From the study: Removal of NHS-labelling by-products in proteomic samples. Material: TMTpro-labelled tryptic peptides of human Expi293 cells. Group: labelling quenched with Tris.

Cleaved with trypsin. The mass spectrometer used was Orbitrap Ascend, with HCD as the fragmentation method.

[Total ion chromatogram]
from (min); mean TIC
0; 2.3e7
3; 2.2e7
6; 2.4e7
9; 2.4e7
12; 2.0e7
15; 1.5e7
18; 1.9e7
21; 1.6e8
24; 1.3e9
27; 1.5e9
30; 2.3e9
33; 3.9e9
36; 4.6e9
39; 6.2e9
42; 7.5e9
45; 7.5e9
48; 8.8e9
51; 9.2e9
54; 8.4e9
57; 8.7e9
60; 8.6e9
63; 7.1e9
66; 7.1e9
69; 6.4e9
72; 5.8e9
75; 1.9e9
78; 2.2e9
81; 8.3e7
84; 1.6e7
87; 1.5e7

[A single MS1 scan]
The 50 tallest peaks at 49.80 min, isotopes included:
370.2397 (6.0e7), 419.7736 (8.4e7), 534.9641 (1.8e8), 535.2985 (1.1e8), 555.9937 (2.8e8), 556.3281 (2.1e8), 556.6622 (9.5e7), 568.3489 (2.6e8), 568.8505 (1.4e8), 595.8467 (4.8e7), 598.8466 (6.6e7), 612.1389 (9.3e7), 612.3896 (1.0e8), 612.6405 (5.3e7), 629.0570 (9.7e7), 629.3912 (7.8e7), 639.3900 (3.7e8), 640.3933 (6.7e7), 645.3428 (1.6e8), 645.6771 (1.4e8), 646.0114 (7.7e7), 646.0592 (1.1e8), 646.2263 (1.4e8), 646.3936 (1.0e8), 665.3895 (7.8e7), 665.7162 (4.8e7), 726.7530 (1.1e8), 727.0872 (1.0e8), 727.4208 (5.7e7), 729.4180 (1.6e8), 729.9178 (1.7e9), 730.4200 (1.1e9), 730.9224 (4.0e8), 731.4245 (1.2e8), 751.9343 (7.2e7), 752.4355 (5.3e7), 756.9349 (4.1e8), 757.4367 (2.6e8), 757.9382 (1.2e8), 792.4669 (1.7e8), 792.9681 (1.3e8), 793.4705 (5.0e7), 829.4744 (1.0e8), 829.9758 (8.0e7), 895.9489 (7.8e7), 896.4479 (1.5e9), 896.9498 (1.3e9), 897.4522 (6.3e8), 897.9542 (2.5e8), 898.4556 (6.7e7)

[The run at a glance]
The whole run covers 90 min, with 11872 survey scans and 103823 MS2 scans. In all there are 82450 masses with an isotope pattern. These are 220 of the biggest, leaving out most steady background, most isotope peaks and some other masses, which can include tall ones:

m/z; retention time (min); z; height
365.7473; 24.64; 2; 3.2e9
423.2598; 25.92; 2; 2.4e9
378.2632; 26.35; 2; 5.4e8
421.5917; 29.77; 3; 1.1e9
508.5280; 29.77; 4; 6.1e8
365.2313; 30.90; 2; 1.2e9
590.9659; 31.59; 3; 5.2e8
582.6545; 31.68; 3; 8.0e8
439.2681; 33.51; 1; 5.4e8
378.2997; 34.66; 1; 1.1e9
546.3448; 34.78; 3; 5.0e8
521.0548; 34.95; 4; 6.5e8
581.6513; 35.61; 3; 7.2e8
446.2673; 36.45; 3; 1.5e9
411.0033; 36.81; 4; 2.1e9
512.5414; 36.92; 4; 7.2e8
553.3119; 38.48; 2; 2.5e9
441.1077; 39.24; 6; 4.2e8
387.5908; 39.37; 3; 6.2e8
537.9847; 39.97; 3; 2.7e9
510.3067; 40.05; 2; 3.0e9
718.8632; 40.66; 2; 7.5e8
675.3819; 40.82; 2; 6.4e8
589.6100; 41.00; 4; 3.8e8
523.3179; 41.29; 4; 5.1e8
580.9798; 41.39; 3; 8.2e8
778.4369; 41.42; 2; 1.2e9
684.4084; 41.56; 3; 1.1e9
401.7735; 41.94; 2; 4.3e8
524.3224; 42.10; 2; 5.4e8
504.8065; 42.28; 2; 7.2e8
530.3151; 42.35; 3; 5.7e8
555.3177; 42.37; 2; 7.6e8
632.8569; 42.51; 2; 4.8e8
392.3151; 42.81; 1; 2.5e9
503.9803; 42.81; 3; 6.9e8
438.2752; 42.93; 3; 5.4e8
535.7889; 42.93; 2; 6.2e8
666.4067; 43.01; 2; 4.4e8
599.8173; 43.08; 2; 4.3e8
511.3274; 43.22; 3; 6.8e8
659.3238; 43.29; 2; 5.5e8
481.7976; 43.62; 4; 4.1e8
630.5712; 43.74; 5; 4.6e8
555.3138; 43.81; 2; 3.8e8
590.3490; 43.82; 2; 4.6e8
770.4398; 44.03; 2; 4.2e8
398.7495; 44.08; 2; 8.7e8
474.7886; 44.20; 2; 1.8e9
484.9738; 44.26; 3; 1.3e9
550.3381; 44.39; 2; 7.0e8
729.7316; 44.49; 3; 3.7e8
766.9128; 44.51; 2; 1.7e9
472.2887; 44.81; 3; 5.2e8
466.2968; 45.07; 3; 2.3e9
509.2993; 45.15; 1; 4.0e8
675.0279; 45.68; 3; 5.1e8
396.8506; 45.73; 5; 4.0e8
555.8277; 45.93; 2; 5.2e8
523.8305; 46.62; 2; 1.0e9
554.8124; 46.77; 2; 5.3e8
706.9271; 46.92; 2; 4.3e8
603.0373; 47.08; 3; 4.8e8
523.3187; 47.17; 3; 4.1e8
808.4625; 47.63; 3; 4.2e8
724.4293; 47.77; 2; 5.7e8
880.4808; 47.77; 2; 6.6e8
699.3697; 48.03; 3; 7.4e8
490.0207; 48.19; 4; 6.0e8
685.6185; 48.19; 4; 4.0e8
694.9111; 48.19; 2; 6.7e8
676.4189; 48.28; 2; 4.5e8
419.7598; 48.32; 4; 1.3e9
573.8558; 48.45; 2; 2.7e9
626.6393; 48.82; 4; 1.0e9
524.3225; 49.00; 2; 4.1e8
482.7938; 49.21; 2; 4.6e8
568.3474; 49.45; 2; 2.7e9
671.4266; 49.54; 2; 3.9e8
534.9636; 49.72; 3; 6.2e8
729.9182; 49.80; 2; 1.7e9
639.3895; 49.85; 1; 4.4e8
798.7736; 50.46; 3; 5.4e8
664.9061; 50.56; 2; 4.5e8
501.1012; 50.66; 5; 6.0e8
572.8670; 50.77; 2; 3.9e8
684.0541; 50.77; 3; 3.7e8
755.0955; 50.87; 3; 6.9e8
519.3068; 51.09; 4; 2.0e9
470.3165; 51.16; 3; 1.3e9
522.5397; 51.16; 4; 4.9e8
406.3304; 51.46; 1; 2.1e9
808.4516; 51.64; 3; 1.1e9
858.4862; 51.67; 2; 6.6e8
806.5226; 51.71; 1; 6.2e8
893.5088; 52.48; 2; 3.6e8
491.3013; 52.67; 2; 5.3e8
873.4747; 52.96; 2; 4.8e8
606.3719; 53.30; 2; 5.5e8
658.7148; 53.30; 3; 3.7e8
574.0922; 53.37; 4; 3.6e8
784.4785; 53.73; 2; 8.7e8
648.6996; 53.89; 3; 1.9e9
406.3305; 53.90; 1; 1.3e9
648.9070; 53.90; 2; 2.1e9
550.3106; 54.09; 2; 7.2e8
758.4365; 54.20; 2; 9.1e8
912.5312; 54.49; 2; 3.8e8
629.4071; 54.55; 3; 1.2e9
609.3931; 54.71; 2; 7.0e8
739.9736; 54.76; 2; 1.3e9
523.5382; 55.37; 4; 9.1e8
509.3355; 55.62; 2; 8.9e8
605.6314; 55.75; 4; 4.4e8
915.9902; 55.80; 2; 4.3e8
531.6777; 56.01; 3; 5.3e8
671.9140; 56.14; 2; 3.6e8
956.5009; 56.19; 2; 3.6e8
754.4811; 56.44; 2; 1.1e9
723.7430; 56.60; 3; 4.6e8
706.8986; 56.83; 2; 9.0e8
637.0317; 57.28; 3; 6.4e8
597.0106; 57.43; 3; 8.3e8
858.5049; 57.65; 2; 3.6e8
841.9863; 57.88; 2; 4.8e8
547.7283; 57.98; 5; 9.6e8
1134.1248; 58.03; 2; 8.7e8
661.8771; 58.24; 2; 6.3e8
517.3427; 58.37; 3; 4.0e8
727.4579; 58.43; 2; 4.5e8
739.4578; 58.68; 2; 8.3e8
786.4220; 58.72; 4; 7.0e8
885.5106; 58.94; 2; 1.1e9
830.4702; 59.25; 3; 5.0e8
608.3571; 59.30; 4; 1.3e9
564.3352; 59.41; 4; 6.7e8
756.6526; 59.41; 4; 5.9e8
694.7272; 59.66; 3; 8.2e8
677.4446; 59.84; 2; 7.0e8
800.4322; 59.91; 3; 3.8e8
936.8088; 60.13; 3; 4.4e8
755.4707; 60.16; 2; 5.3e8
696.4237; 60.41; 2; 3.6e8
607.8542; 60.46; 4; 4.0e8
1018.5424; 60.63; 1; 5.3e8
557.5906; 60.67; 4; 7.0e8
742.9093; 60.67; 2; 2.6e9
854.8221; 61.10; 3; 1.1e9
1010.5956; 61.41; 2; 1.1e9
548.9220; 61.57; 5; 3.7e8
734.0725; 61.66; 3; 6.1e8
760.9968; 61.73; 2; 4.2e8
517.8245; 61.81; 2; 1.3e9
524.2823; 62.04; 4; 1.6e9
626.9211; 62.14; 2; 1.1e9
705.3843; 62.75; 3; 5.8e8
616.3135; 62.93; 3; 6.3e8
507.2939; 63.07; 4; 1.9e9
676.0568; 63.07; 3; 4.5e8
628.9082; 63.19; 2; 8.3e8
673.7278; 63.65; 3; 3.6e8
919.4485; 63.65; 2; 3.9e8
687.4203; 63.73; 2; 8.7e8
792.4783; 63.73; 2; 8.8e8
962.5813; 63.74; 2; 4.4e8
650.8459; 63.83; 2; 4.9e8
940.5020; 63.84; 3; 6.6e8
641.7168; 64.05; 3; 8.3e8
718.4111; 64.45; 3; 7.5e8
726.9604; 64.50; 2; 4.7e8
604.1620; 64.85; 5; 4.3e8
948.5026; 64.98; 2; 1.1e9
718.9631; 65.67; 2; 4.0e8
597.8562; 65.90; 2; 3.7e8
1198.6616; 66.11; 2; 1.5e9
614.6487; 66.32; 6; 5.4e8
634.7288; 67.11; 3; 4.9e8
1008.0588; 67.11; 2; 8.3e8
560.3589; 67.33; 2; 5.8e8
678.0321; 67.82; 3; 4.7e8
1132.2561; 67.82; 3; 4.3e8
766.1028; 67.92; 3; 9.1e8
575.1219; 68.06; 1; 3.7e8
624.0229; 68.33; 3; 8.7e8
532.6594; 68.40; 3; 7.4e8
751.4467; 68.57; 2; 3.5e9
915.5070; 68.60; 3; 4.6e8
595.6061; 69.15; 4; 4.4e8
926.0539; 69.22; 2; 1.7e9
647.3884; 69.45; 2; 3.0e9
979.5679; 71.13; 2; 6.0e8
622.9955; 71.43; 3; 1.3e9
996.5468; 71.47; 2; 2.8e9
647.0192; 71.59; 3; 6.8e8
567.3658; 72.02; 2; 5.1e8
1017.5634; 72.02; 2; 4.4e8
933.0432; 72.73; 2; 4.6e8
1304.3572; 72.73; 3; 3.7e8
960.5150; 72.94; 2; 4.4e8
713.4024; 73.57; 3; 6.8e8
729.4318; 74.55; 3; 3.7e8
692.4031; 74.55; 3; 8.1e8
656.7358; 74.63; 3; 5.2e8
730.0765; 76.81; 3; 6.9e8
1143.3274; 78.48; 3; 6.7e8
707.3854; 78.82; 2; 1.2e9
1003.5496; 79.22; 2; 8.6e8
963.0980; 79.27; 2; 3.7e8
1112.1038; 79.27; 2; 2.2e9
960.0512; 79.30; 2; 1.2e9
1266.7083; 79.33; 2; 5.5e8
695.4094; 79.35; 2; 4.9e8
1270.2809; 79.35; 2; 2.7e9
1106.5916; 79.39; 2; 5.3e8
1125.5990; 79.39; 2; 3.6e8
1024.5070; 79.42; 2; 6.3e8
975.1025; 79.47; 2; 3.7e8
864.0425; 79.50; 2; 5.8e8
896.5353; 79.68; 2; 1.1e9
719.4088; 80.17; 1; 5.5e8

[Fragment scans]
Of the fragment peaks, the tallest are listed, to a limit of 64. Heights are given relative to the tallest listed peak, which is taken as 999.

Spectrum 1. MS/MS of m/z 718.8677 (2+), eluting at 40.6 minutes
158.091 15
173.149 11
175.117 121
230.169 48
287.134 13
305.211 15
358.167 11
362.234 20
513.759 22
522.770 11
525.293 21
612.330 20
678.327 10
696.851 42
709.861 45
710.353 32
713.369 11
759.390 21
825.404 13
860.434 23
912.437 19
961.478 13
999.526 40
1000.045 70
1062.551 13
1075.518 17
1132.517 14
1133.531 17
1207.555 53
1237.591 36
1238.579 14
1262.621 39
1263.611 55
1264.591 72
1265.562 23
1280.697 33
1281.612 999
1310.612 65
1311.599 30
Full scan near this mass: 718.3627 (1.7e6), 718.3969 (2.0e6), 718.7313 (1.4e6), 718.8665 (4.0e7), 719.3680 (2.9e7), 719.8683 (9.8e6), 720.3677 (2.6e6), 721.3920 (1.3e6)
Fragment ions:
- 175.12: y1 +R
- 678.33: y6
- 825.40: y7 +F
- 912.44: y8 +S
- 1075.52: y9 +Y
- 362.23: b1 +[+304.2071]-G
- 525.29: b2 +Y
- 612.33: b3 +S
- 759.39: b4 +F
- 860.43: b5 +T
- 961.48: b6 +T
- 1062.55: b7 +T
- 1262.62: b9 +AE
- 158.09: y1-NH3
- 287.13: y2-NH3
- 358.17: y3-NH3
- 709.86: precursor-H2O++
- 710.35: precursor-NH3++
- 305.21: intact tag
Suggested sequence: [+304.2071]-GYSFTTTAER
Estimated confidence: 99%

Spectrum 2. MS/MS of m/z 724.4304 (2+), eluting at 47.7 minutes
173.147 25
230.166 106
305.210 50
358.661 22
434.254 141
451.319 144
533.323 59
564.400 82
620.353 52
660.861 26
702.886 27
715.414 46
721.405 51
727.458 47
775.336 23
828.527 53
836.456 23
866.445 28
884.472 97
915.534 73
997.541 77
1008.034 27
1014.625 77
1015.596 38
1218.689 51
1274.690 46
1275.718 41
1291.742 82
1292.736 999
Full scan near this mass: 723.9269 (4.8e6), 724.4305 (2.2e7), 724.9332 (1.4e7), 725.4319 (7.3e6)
Fragment ions:
- 451.32: y1 +K[+304.2071]
- 564.40: y2 +I
- 727.46: y3 +Y
- 828.53: y4 +T
- 915.53: y5 +S
- 1014.63: y6 +V
- 434.25: b1 +[+304.2071]-E
- 533.32: b2 +V
- 620.35: b3 +S
- 721.41: b4 +T
- 884.47: b5 +Y
- 997.54: b6 +I
- 866.45: b5-H2O
- 715.41: precursor-H2O++
- 305.21: intact tag
Suggested sequence: [+304.2071]-EVSTYIK[+304.2071]
Estimated confidence: 99%

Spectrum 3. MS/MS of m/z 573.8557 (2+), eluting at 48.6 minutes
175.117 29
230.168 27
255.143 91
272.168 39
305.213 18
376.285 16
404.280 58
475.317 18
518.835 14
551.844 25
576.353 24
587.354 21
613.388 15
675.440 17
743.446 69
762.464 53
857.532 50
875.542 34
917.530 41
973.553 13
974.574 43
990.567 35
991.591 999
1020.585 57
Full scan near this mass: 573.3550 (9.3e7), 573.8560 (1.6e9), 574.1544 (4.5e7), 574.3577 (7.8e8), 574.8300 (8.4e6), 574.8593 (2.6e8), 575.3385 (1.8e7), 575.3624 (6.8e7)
Fragment ions:
- 175.12: y1 +R
- 272.17: y2 +P
- 743.45: y7
- 404.28: b1 +[+304.2071]-V
- 475.32: b2 +A
- 576.35: b3 +T
- 675.44: b4 +V
- 762.46: b5 +S
- 875.54: b6 +L
- 255.14: y2-NH3
- 857.53: b6-H2O
- 376.29: a1
- 305.21: intact tag
Suggested sequence: [+304.2071]-VATVSLPR
Estimated confidence: 99%

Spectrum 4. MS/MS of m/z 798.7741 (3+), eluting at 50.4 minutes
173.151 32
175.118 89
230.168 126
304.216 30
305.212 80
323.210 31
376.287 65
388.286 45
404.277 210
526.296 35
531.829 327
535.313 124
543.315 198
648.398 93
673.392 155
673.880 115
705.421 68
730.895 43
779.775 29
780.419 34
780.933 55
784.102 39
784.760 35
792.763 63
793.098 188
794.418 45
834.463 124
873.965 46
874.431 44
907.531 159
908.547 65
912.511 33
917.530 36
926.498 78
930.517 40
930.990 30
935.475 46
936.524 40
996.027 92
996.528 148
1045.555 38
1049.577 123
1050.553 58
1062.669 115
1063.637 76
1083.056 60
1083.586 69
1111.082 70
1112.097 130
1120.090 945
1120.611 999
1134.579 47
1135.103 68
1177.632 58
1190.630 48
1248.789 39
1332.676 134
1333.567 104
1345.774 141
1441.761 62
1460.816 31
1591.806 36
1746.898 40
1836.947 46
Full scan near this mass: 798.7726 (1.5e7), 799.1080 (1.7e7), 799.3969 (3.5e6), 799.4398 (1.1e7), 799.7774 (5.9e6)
Fragment ions:
- 175.12: y1 +R
- 543.32: y5
- 1062.67: y7 +SK[+304.2071]
- 531.83: y7++
- 1345.77: y10 +PAD
- 673.39: y10++
- 780.93: y12++ +TN
- 1746.90: y14 +GE
- 873.97: y14++
- 930.52: y15++ +L
- 996.03: y16++ +M
- 404.28: b1 +[+304.2071]-V
- 535.31: b2 +M
- 648.40: b3 +L
- 705.42: b4 +G
- 834.46: b5 +E
- 1049.58: b7 +TN
- 1332.68: b10 +PAD
- 926.50: b12++ +SK[+304.2071]
- 526.30: y5-NH3
- 1045.56: b15-NH3++
- 376.29: a1
- 792.76: precursor-H2O+++
- 793.10: precursor-NH3+++
- 305.21: intact tag
- 996.53: y16++ M+1
Suggested sequence: [+304.2071]-VMLGETNPADSK[+304.2071]PGTIR
Estimated confidence: 99%

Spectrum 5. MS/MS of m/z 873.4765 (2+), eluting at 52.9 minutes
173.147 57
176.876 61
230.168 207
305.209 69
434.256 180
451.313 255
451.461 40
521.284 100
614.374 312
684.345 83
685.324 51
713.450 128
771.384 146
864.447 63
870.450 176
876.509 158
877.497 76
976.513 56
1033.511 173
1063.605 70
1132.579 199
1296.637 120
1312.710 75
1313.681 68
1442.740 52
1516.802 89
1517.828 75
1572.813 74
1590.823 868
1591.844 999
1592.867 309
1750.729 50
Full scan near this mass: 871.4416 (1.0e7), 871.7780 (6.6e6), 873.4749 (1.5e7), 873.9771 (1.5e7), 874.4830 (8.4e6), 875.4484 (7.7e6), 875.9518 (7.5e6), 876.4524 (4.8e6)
Fragment ions:
- 451.31: y1 +K[+304.2071]
- 614.37: y2 +Y
- 713.45: y3 +V
- 876.51: y4 +Y
- 1312.71: y8
- 434.26: b1 +[+304.2071]-E
- 521.28: b2 +S
- 684.35: b3 +Y
- 771.38: b4 +S
- 870.45: b5 +V
- 1033.51: b6 +Y
- 1132.58: b7 +V
Suggested sequence: [+304.2071]-ESYSVYVYK[+304.2071]
Estimated confidence: 99%

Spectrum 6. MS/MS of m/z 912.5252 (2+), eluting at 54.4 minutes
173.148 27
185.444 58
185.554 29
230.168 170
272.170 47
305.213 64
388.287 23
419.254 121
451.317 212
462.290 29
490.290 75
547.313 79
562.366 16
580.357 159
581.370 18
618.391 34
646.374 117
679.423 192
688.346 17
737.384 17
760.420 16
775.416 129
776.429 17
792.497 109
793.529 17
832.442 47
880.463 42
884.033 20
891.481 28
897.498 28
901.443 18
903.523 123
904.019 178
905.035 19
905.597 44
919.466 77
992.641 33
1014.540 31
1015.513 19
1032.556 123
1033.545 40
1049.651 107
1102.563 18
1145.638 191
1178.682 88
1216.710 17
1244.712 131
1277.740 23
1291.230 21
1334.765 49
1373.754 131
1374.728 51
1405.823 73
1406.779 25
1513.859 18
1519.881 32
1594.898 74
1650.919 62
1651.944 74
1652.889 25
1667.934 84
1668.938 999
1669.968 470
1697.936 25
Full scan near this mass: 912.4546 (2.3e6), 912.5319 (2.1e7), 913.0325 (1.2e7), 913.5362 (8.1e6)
Fragment ions:
- 451.32: y1 +K[+304.2071]
- 580.36: y2 +E
- 679.42: y3 +V
- 792.50: y4 +I
- 905.60: y5 +L
- 992.64: y6 +S
- 1049.65: y7 +G
- 1178.68: y8 +E
- 1277.74: y9 +V
- 1334.77: y10 +G
- 1405.82: y11 +A
- 419.25: b1 +[+304.2071]-N
- 490.29: b2 +A
- 547.31: b3 +G
- 646.37: b4 +V
- 775.42: b5 +E
- 832.44: b6 +G
- 919.47: b7 +S
- 1032.56: b8 +L
- 1145.64: b9 +I
- 1244.71: b10 +V
- 1373.75: b11 +E
- 1014.54: b8-H2O
- 1015.51: b8-NH3
- 462.29: a2
- 891.48: a7
- 1216.71: a10
- 903.52: precursor-H2O++
- 904.02: precursor-NH3++
- 305.21: intact tag
Suggested sequence: [+304.2071]-NAGVEGSLIVEK[+304.2071]
Estimated confidence: 99%

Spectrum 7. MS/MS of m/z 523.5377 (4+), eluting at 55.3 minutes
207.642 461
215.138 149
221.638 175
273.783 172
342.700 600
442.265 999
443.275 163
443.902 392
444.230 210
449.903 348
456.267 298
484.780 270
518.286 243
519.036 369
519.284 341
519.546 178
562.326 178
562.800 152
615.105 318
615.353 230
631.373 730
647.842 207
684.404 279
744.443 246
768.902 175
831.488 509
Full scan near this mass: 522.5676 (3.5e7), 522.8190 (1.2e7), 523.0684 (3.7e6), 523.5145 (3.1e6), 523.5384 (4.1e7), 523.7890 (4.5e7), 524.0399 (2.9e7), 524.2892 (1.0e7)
Fragment ions:
- 518.29: y4
- 631.37: y5 +I
- 744.44: y6 +I
- 831.49: y7 +S
- 484.78: y8++ +H
- 647.84: y11++ +NPD
- 768.90: y13++ +EI
- 442.27: b1 +[+304.2071]-H
- 221.64: b1++
- 684.40: b3 +LE
- 342.70: b3++
- 456.27: b5++ +IN
- 449.90: b9+++
- 519.04: precursor-H2O++++
- 519.28: precursor-NH3++++
- 215.14: int(TL)
Suggested sequence: [+304.2071]-HLEINPDHSIIETLR
Estimated confidence: 99%

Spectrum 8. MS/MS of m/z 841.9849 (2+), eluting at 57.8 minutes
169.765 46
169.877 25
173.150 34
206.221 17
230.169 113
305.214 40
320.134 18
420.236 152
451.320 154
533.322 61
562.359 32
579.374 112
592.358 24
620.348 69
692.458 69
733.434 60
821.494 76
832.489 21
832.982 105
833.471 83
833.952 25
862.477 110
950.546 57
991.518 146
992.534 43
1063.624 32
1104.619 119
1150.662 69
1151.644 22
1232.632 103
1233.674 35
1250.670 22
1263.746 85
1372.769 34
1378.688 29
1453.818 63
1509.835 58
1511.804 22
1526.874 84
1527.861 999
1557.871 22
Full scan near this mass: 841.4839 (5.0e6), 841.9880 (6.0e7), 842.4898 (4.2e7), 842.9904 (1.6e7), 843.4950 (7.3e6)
Fragment ions:
- 451.32: y1 +K[+304.2071]
- 579.37: y2 +Q
- 692.46: y3 +I
- 821.49: y4 +E
- 950.55: y5 +E
- 1063.62: y6 +L
- 1150.66: y7 +S
- 1263.75: y8 +L
- 420.24: b1 +[+304.2071]-D
- 533.32: b2 +L
- 620.35: b3 +S
- 733.43: b4 +L
- 862.48: b5 +E
- 991.52: b6 +E
- 1104.62: b7 +I
- 562.36: y2-NH3
- 592.36: a3
- 832.98: precursor-H2O++
- 833.47: precursor-NH3++
- 305.21: intact tag
Suggested sequence: [+304.2071]-DLSLEEIQK[+304.2071]
Estimated confidence: 99%

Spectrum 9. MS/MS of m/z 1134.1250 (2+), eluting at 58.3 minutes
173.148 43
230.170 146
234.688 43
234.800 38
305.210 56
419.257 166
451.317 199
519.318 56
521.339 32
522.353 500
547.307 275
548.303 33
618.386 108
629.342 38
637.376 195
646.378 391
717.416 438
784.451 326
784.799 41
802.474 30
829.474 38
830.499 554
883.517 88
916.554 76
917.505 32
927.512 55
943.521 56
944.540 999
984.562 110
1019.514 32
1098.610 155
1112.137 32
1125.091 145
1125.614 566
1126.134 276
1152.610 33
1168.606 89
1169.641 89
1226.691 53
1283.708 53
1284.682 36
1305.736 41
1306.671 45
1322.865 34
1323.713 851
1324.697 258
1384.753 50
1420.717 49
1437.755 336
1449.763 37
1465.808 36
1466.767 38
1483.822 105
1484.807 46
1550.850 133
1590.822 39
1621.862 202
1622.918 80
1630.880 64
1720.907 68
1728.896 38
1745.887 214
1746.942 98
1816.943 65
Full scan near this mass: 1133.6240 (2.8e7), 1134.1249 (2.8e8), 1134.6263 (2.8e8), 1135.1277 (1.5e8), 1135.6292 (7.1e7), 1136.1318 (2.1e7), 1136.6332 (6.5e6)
Fragment ions:
- 451.32: y1 +K[+304.2071]
- 522.35: y2 +A
- 637.38: y3 +D
- 784.45: y4 +F
- 883.52: y5 +V
- 984.56: y6 +T
- 1098.61: y7 +N
- 1226.69: y8 +Q
- 1323.71: y9 +P
- 1437.76: y10 +N
- 1550.85: y11 +L
- 1621.86: y12 +A
- 419.26: b1 +[+304.2071]-N
- 547.31: b2 +Q
- 646.38: b3 +V
- 717.42: b4 +A
- 830.50: b5 +L
- 944.54: b6 +N
- 1169.64: b8 +PQ
- 1283.71: b9 +N
- 1384.75: b10 +T
- 1483.82: b11 +V
- 1630.88: b12 +F
- 1745.89: b13 +D
- 1816.94: b14 +A
- 1305.74: y9-H2O
- 1306.67: y9-NH3
- 1420.72: y10-NH3
- 629.34: b3-NH3
- 927.51: b6-NH3
- 1152.61: b8-NH3
- 1465.81: b11-H2O
- 1466.77: b11-NH3
- 1728.90: b13-NH3
- 519.32: a2
- 618.39: a3
- 1125.61: precursor-NH3++
- 305.21: intact tag
Suggested sequence: [+304.2071]-NQVALNPQNTVFDAK[+304.2071]
Estimated confidence: 99%

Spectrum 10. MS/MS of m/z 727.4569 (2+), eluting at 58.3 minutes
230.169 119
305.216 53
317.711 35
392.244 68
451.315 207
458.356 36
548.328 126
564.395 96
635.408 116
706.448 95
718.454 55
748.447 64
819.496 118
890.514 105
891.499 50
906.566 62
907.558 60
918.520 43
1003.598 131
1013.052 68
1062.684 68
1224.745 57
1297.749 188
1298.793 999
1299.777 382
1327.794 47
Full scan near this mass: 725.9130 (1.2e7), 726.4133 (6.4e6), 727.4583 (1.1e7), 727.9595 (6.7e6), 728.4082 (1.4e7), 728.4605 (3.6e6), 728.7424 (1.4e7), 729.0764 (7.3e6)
Fragment ions:
- 451.32: y1 +K[+304.2071]
- 564.40: y2 +L
- 906.57: y6
- 1062.68: y8 +GV
- 392.24: b1 +[+304.2071]-S
- 548.33: b3 +GV
- 748.45: b5 +SL
- 819.50: b6 +A
- 890.51: b7 +A
- 1003.60: b8 +L
- 718.45: precursor-H2O++
Suggested sequence: [+304.2071]-SGVSLAALK[+304.2071]
Estimated confidence: 99%

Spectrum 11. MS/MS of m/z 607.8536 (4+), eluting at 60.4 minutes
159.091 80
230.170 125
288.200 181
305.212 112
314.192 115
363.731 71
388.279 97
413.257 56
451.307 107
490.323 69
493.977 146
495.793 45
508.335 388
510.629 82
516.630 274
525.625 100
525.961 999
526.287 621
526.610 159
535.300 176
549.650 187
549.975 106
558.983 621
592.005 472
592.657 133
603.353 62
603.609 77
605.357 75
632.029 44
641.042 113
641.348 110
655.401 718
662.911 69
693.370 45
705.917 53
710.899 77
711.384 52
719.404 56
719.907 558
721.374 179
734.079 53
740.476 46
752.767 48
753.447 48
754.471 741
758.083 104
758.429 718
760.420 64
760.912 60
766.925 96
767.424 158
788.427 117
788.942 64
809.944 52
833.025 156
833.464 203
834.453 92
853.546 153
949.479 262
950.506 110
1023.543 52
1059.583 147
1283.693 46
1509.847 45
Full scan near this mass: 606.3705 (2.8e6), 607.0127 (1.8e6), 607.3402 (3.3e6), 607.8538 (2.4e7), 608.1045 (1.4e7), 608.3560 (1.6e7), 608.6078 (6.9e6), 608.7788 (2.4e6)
Fragment ions:
- 451.31: y1 +K[+304.2071]
- 508.34: y2 +G
- 655.40: y3 +F
- 754.47: y4 +V
- 853.55: y5 +V
- 495.79: y6++ +H
- 740.48: y8++ +GK[+304.2071]
- 493.98: y8+++
- 632.03: y11+++ +WLD
- 535.30: b2 +[+304.2071]-TE
- 721.37: b3 +W
- 834.45: b4 +L
- 949.48: b5 +D
- 719.91: b7++ +GK[+304.2071]
- 788.43: b8++ +H
- 525.96: b8+++
- 558.98: b9+++ +V
- 592.01: b10+++ +V
- 641.04: b11+++ +F
- 490.32: y2-H2O
- 710.90: b7-H2O++
- 711.38: b7-NH3++
- 693.37: a3
- 603.35: precursor-H2O++++
- 603.61: precursor-NH3++++
- 605.36: int(DGK[+304.2071])
- 159.09: W immonium
- 305.21: intact tag
Suggested sequence: [+304.2071]-TEWLDGK[+304.2071]HVVFGK[+304.2071]
Estimated confidence: 99%

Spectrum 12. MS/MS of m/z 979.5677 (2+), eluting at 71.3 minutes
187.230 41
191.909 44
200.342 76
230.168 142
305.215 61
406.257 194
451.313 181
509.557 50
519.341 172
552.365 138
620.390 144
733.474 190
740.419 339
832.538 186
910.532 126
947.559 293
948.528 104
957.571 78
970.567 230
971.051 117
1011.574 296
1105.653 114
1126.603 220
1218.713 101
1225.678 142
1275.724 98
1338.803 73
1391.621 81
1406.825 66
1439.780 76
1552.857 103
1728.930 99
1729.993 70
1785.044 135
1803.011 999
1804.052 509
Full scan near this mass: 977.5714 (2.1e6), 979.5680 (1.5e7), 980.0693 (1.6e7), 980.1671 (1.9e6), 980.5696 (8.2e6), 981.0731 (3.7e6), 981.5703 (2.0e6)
Fragment ions:
- 451.31: y1 +K[+304.2071]
- 552.37: y2 +T
- 740.42: y4 +GM
- 910.53: y6 +GI
- 1011.57: y7 +T
- 1126.60: y8 +D
- 1225.68: y9 +V
- 1439.78: y11 +TI
- 1552.86: y12 +L
- 406.26: b1 +[+304.2071]-T
- 519.34: b2 +L
- 620.39: b3 +T
- 733.47: b4 +I
- 832.54: b5 +V
- 947.56: b6 +D
- 1105.65: b8 +TG
- 1218.71: b9 +I
- 1275.72: b10 +G
- 970.57: precursor-H2O++
- 971.05: precursor-NH3++
Suggested sequence: [+304.2071]-TLTIVDTGIGMTK[+304.2071]
Estimated confidence: 50%
Also possible: [+304.2071]-TLTLVDTGIGMTK[+304.2071], 50%
I/L variants: identical fragment masses.

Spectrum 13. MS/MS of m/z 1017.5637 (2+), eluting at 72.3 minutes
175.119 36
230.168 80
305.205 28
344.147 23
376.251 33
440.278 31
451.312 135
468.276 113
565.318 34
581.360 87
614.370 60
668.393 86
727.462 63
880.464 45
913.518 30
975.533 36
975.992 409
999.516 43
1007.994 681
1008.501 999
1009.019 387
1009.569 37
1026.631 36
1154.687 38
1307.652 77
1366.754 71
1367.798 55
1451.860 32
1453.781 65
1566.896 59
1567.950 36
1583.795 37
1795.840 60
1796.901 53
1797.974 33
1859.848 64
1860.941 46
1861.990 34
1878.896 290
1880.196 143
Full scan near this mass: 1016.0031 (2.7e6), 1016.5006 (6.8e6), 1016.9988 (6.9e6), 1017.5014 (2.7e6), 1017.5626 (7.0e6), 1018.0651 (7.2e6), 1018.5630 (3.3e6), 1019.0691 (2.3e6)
Fragment ions:
- 451.31: y1 +K[+304.2071]
- 727.46: y3 +LY
- 913.52: y5 +AD
- 1026.63: y6 +L
- 1154.69: y7 +Q
- 1366.75: y9 +PD
- 1453.78: y10 +S
- 1566.90: y11 +I
- 468.28: b1 +[+304.2071]-Y
- 581.36: b2 +I
- 668.39: b3 +S
- 880.46: b5 +PD
- 1009.57: y6-NH3
- 440.28: a1
Suggested sequence: [+304.2071]-YISPDQLADLYK[+304.2071]
Estimated confidence: 99%

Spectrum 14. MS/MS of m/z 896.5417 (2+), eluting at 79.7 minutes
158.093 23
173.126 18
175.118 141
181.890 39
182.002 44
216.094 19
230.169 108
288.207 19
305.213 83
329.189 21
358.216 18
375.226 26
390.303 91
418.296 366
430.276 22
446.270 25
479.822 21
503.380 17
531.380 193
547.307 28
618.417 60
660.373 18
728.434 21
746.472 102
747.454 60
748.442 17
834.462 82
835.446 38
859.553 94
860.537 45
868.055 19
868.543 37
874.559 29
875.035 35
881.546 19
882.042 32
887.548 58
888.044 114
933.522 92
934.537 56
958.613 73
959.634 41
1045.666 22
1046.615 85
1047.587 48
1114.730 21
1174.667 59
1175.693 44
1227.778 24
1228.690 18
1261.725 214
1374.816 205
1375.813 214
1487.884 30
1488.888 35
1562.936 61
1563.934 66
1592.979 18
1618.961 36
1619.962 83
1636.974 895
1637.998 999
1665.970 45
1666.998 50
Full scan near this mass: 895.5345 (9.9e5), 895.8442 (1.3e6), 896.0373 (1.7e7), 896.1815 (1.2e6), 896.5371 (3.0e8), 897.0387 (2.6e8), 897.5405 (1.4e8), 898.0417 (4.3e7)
Fragment ions:
- 175.12: y1 +R
- 288.21: y2 +L
- 446.27: y4 +AS
- 834.46: y8
- 933.52: y9 +V
- 1046.62: y10 +I
- 1174.67: y11 +Q
- 1261.73: y12 +S
- 1374.82: y13 +I
- 418.30: b1 +[+304.2071]-L
- 531.38: b2 +I
- 618.42: b3 +S
- 746.47: b4 +Q
- 859.55: b5 +I
- 958.61: b6 +V
- 1045.67: b7 +S
- 158.09: y1-NH3
- 1227.78: b9-H2O
- 1487.88: b12-NH3
- 390.30: a1
- 503.38: a2
- 887.55: precursor-H2O++
- 888.04: precursor-NH3++
- 305.21: intact tag
- 1375.81: y13 M+1
- 1488.89: b12-NH3 M+1
Suggested sequence: [+304.2071]-LISQIVSSITASLR
Estimated confidence: 99%

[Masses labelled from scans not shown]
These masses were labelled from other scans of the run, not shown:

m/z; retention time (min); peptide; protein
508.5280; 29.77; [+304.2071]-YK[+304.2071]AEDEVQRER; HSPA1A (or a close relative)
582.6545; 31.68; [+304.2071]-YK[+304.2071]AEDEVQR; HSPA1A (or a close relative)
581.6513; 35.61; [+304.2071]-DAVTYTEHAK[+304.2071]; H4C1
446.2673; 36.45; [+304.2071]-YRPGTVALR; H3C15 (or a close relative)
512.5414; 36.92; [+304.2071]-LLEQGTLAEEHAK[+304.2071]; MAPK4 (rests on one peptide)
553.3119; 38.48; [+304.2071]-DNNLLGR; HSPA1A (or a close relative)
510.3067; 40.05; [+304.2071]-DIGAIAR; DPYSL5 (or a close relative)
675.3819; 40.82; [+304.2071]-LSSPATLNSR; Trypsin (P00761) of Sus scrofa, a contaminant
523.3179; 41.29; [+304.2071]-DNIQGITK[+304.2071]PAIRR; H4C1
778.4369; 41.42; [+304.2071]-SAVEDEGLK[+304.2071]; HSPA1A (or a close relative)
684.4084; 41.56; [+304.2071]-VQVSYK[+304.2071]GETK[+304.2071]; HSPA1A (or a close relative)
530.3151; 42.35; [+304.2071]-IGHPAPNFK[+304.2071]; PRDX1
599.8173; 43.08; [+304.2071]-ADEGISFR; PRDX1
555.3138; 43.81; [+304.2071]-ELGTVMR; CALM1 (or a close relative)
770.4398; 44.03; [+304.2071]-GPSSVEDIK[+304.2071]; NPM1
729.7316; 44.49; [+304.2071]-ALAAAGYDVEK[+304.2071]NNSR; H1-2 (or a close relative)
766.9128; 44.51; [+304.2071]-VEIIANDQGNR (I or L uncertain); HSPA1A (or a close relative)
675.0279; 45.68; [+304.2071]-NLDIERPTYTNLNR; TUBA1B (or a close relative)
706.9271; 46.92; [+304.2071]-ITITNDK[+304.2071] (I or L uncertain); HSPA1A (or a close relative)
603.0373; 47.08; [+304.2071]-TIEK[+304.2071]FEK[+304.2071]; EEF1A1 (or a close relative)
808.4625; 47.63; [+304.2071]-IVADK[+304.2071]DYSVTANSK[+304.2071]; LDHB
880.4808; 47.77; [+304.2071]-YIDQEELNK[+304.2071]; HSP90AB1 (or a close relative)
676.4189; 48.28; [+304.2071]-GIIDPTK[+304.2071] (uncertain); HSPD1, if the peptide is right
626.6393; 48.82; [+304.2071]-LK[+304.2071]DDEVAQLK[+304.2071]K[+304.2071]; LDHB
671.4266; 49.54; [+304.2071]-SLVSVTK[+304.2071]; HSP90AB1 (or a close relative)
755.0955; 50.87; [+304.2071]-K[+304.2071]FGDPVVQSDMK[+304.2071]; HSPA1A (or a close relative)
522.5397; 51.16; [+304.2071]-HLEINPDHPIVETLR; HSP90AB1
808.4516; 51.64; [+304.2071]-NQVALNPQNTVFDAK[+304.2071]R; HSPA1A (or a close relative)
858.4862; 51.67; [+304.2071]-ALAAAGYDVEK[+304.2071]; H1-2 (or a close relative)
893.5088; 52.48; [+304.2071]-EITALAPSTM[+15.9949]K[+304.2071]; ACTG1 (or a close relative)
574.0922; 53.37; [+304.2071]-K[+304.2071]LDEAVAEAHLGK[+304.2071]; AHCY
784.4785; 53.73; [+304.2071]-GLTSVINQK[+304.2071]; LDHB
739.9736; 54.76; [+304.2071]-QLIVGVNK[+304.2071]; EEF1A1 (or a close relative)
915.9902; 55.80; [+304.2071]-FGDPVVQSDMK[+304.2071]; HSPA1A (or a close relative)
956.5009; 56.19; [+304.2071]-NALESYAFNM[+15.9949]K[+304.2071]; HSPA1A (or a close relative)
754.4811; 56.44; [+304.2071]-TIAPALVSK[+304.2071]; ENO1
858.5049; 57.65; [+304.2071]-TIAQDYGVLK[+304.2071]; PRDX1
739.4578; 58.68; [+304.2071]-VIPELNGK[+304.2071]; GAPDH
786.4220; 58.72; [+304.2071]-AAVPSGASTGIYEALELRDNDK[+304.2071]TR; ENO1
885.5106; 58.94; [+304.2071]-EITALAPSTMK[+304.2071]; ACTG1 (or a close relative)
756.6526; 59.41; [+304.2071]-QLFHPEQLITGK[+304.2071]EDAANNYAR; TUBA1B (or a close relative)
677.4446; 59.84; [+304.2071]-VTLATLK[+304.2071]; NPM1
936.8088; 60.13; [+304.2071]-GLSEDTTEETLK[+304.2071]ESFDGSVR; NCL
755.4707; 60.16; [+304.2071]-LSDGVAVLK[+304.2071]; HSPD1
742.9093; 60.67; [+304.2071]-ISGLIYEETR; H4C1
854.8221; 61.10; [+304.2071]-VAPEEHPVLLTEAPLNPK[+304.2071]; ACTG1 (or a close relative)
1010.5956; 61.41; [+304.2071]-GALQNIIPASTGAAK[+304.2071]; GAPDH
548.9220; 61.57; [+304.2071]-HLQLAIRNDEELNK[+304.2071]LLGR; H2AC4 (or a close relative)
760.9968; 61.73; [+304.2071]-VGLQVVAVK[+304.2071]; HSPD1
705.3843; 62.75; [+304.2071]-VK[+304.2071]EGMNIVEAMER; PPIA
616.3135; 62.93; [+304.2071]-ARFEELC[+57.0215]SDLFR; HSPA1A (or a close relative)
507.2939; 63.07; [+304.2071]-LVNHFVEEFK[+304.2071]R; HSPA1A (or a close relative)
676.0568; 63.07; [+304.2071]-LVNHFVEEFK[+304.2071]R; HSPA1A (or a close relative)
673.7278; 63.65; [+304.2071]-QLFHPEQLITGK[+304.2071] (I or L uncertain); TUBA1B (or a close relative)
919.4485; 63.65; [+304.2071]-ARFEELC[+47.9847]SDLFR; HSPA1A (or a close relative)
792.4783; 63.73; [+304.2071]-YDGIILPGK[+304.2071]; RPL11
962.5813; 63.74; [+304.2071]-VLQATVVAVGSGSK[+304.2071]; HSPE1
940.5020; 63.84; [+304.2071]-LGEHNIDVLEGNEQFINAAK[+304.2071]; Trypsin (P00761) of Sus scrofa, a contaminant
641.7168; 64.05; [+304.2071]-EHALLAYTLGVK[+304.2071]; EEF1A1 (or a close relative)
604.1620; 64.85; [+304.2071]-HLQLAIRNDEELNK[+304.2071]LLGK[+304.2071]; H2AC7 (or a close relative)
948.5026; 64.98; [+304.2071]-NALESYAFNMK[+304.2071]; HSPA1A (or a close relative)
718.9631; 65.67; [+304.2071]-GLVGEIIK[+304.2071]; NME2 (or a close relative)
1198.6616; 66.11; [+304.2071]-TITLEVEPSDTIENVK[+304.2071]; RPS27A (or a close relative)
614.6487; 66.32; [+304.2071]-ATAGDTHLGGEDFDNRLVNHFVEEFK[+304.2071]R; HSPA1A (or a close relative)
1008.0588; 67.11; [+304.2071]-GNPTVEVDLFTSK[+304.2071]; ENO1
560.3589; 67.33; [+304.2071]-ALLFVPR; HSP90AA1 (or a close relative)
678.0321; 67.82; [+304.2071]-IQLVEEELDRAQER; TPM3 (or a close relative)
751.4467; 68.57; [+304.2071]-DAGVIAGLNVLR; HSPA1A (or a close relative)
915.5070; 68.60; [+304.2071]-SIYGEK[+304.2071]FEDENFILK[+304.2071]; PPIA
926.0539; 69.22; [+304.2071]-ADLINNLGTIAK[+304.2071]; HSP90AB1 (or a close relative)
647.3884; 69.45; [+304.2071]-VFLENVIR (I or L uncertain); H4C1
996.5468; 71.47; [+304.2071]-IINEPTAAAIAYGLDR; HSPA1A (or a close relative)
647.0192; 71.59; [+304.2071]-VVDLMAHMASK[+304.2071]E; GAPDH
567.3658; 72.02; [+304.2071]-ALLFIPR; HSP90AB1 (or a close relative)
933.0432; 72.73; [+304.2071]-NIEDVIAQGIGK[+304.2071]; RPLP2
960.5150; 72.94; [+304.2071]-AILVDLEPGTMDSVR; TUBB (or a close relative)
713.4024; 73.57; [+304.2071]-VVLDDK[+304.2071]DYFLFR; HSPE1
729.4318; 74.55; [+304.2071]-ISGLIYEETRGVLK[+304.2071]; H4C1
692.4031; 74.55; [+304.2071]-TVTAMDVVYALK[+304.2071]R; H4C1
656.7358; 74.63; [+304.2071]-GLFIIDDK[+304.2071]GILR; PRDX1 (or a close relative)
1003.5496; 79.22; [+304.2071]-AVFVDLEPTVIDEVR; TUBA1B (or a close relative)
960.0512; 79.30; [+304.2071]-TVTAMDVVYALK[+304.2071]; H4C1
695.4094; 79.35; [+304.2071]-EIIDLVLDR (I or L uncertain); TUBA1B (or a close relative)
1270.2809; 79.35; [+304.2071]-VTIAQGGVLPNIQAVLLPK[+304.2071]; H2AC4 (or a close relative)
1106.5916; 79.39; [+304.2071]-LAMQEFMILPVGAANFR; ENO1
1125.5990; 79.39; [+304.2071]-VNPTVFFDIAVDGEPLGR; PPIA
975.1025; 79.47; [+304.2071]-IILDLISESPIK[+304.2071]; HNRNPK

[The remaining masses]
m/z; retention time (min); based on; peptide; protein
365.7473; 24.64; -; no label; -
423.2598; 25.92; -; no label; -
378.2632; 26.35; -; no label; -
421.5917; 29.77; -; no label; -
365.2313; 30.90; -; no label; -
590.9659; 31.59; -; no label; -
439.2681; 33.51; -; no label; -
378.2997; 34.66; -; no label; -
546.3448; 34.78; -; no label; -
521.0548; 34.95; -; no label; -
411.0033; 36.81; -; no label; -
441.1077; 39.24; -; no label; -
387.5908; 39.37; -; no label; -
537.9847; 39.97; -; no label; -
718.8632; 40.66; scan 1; [+304.2071]-GYSFTTTAER; ACTG1 (or a close relative)
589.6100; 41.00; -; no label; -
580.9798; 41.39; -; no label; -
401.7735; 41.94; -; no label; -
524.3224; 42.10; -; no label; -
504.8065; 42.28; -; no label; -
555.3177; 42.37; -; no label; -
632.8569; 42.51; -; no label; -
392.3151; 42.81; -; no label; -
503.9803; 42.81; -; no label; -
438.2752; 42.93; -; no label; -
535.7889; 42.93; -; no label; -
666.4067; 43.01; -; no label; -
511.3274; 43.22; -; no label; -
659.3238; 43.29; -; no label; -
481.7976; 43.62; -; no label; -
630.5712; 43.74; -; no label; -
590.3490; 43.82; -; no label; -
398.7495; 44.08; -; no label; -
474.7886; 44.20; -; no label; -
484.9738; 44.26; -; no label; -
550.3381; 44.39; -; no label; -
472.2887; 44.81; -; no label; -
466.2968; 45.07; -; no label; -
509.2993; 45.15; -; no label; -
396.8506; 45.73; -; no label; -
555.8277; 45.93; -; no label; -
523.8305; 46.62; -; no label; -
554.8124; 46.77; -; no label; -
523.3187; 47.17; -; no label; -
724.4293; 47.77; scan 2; [+304.2071]-EVSTYIK[+304.2071]; EEF1A1 (or a close relative)
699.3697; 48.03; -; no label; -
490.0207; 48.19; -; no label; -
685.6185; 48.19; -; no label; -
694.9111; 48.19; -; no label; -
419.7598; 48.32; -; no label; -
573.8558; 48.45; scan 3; [+304.2071]-VATVSLPR; Trypsin (P00761) of Sus scrofa, a contaminant
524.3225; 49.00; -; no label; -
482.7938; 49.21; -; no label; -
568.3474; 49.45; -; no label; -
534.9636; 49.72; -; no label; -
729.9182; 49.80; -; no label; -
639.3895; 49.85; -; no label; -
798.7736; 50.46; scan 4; [+304.2071]-VMLGETNPADSK[+304.2071]PGTIR; NME2 (or a close relative)
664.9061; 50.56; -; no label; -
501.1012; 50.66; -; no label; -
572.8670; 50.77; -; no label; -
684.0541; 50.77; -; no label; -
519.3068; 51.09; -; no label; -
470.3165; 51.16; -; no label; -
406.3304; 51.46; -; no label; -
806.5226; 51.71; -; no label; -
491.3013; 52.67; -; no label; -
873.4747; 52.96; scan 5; [+304.2071]-ESYSVYVYK[+304.2071]; H2BC12 (or a close relative)
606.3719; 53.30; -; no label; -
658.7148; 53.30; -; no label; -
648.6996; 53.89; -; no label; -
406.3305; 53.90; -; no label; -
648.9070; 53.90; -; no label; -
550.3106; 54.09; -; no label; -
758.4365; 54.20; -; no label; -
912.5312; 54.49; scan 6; [+304.2071]-NAGVEGSLIVEK[+304.2071]; HSPD1
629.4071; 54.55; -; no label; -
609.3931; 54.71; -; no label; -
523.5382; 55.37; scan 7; [+304.2071]-HLEINPDHSIIETLR; HSP90AA1
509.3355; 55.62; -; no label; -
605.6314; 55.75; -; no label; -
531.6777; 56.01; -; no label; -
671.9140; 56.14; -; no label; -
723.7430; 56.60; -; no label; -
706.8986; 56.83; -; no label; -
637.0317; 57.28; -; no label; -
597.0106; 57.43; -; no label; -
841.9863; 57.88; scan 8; [+304.2071]-DLSLEEIQK[+304.2071]; STMN1 (or a close relative)
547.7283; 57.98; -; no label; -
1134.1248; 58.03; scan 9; [+304.2071]-NQVALNPQNTVFDAK[+304.2071]; HSPA1A (or a close relative)
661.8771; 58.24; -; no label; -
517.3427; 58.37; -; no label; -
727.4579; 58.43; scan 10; [+304.2071]-SGVSLAALK[+304.2071]; H1-2 (or a close relative)
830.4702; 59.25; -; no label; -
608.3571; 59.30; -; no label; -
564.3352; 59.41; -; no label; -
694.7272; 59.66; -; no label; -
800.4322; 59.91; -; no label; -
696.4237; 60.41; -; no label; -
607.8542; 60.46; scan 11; [+304.2071]-TEWLDGK[+304.2071]HVVFGK[+304.2071]; PPIA
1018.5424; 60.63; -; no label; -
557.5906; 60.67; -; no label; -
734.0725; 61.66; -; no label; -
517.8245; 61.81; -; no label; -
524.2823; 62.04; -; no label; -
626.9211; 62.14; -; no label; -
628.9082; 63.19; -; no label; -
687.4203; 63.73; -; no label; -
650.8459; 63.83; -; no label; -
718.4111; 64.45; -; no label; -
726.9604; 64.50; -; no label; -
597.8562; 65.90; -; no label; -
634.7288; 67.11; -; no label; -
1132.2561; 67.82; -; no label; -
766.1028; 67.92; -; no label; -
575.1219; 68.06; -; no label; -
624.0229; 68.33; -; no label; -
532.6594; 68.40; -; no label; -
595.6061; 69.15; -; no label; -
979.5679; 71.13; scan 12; [+304.2071]-TLTIVDTGIGMTK[+304.2071] (I or L uncertain); HSP90AB1 (or a close relative)
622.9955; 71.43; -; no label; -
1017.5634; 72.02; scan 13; [+304.2071]-YISPDQLADLYK[+304.2071]; ENO1
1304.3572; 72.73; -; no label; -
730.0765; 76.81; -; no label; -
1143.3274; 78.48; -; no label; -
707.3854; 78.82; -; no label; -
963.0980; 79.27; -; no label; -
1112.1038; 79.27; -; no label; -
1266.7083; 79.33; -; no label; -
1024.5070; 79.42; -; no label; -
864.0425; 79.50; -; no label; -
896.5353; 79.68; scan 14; [+304.2071]-LISQIVSSITASLR; TUBA1B (or a close relative)
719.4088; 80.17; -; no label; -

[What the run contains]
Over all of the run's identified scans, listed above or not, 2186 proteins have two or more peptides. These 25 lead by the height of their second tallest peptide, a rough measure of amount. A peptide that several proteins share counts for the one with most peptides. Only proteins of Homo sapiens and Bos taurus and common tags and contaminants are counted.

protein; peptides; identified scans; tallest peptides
Heat shock 70 kDa protein 1A (HSPA1A, P0DMV8); 87; 227; 3.5e9 2.8e9 2.5e9
Histone H4 (H4C1, P62805); 17; 42; 3.0e9 2.6e9 2.5e9
Histone H2A type 1-B/E (H2AC4, P04908) (or a close relative); 8; 22; 2.7e9 2.4e9 2.2e9
Heat shock protein HSP 90-beta (HSP90AB1, P08238); 48; 84; 1.9e9 1.7e9 6.6e8
Actin, cytoplasmic 2 (ACTG1, P63261); 35; 114; 1.7e9 1.5e9 1.3e9
Histone H3.2 (H3C15, Q71DI3); 6; 12; 1.7e9 1.5e9 4.9e7
Elongation factor 1-alpha 1 (EEF1A1, P68104) (or a close relative); 25; 53; 1.5e9 1.4e9 1.3e9
Histone H2B type 1-J (H2BC11, P06899) (or a close relative); 12; 22; 2.1e9 1.2e9 3.3e8
Tubulin alpha-1B chain (TUBA1B, P68363) (or a close relative); 28; 50; 1.1e9 1.0e9 8.6e8
L-lactate dehydrogenase B chain (LDHB, P07195); 10; 19; 1.0e9 8.7e8 4.2e8
Alpha-enolase (ENO1, P06733); 33; 67; 1.1e9 8.3e8 7.1e8
Glyceraldehyde-3-phosphate dehydrogenase (GAPDH, P04406); 27; 58; 1.1e9 8.3e8 6.8e8
60 kDa heat shock protein, mitochondrial (HSPD1, P10809); 43; 70; 7.2e8 7.1e8 5.3e8
Trypsin (P00761, Sus scrofa), a common contaminant; 4; 17; 2.7e9 6.6e8 6.4e8
Heat shock protein HSP 90-alpha (HSP90AA1, P07900); 32; 62; 9.1e8 5.8e8 5.2e8
Peptidyl-prolyl cis-trans isomerase A (PPIA, P62937); 14; 25; 5.8e8 5.7e8 4.6e8
Isoform 3 of Nucleoside diphosphate kinase B (NME2, P22392-2) (or a close relative); 12; 16; 6.0e8 5.4e8 4.0e8
Tubulin beta chain (TUBB, P07437); 29; 68; 7.5e8 5.2e8 5.1e8
Peroxiredoxin-1 (PRDX1, Q06830); 20; 43; 5.7e8 5.2e8 4.3e8
Histone H1.2 (H1-2, P16403); 16; 23; 6.6e8 5.1e8 4.5e8
Ubiquitin-ribosomal protein eS31 fusion protein (RPS27A, P62979); 14; 40; 1.5e9 4.5e8 2.1e8
10 kDa heat shock protein, mitochondrial (HSPE1, P61604); 10; 13; 6.8e8 4.4e8 2.4e8
Histone H2A type 1-D (H2AC7, P20671) (or a close relative); 2; 7; 1.1e9 4.3e8
Nucleophosmin (NPM1, P06748); 13; 18; 7.0e8 4.2e8 1.5e8
Large ribosomal subunit protein P2 (RPLP2, P05387); 5; 7; 4.6e8 4.0e8 5.3e7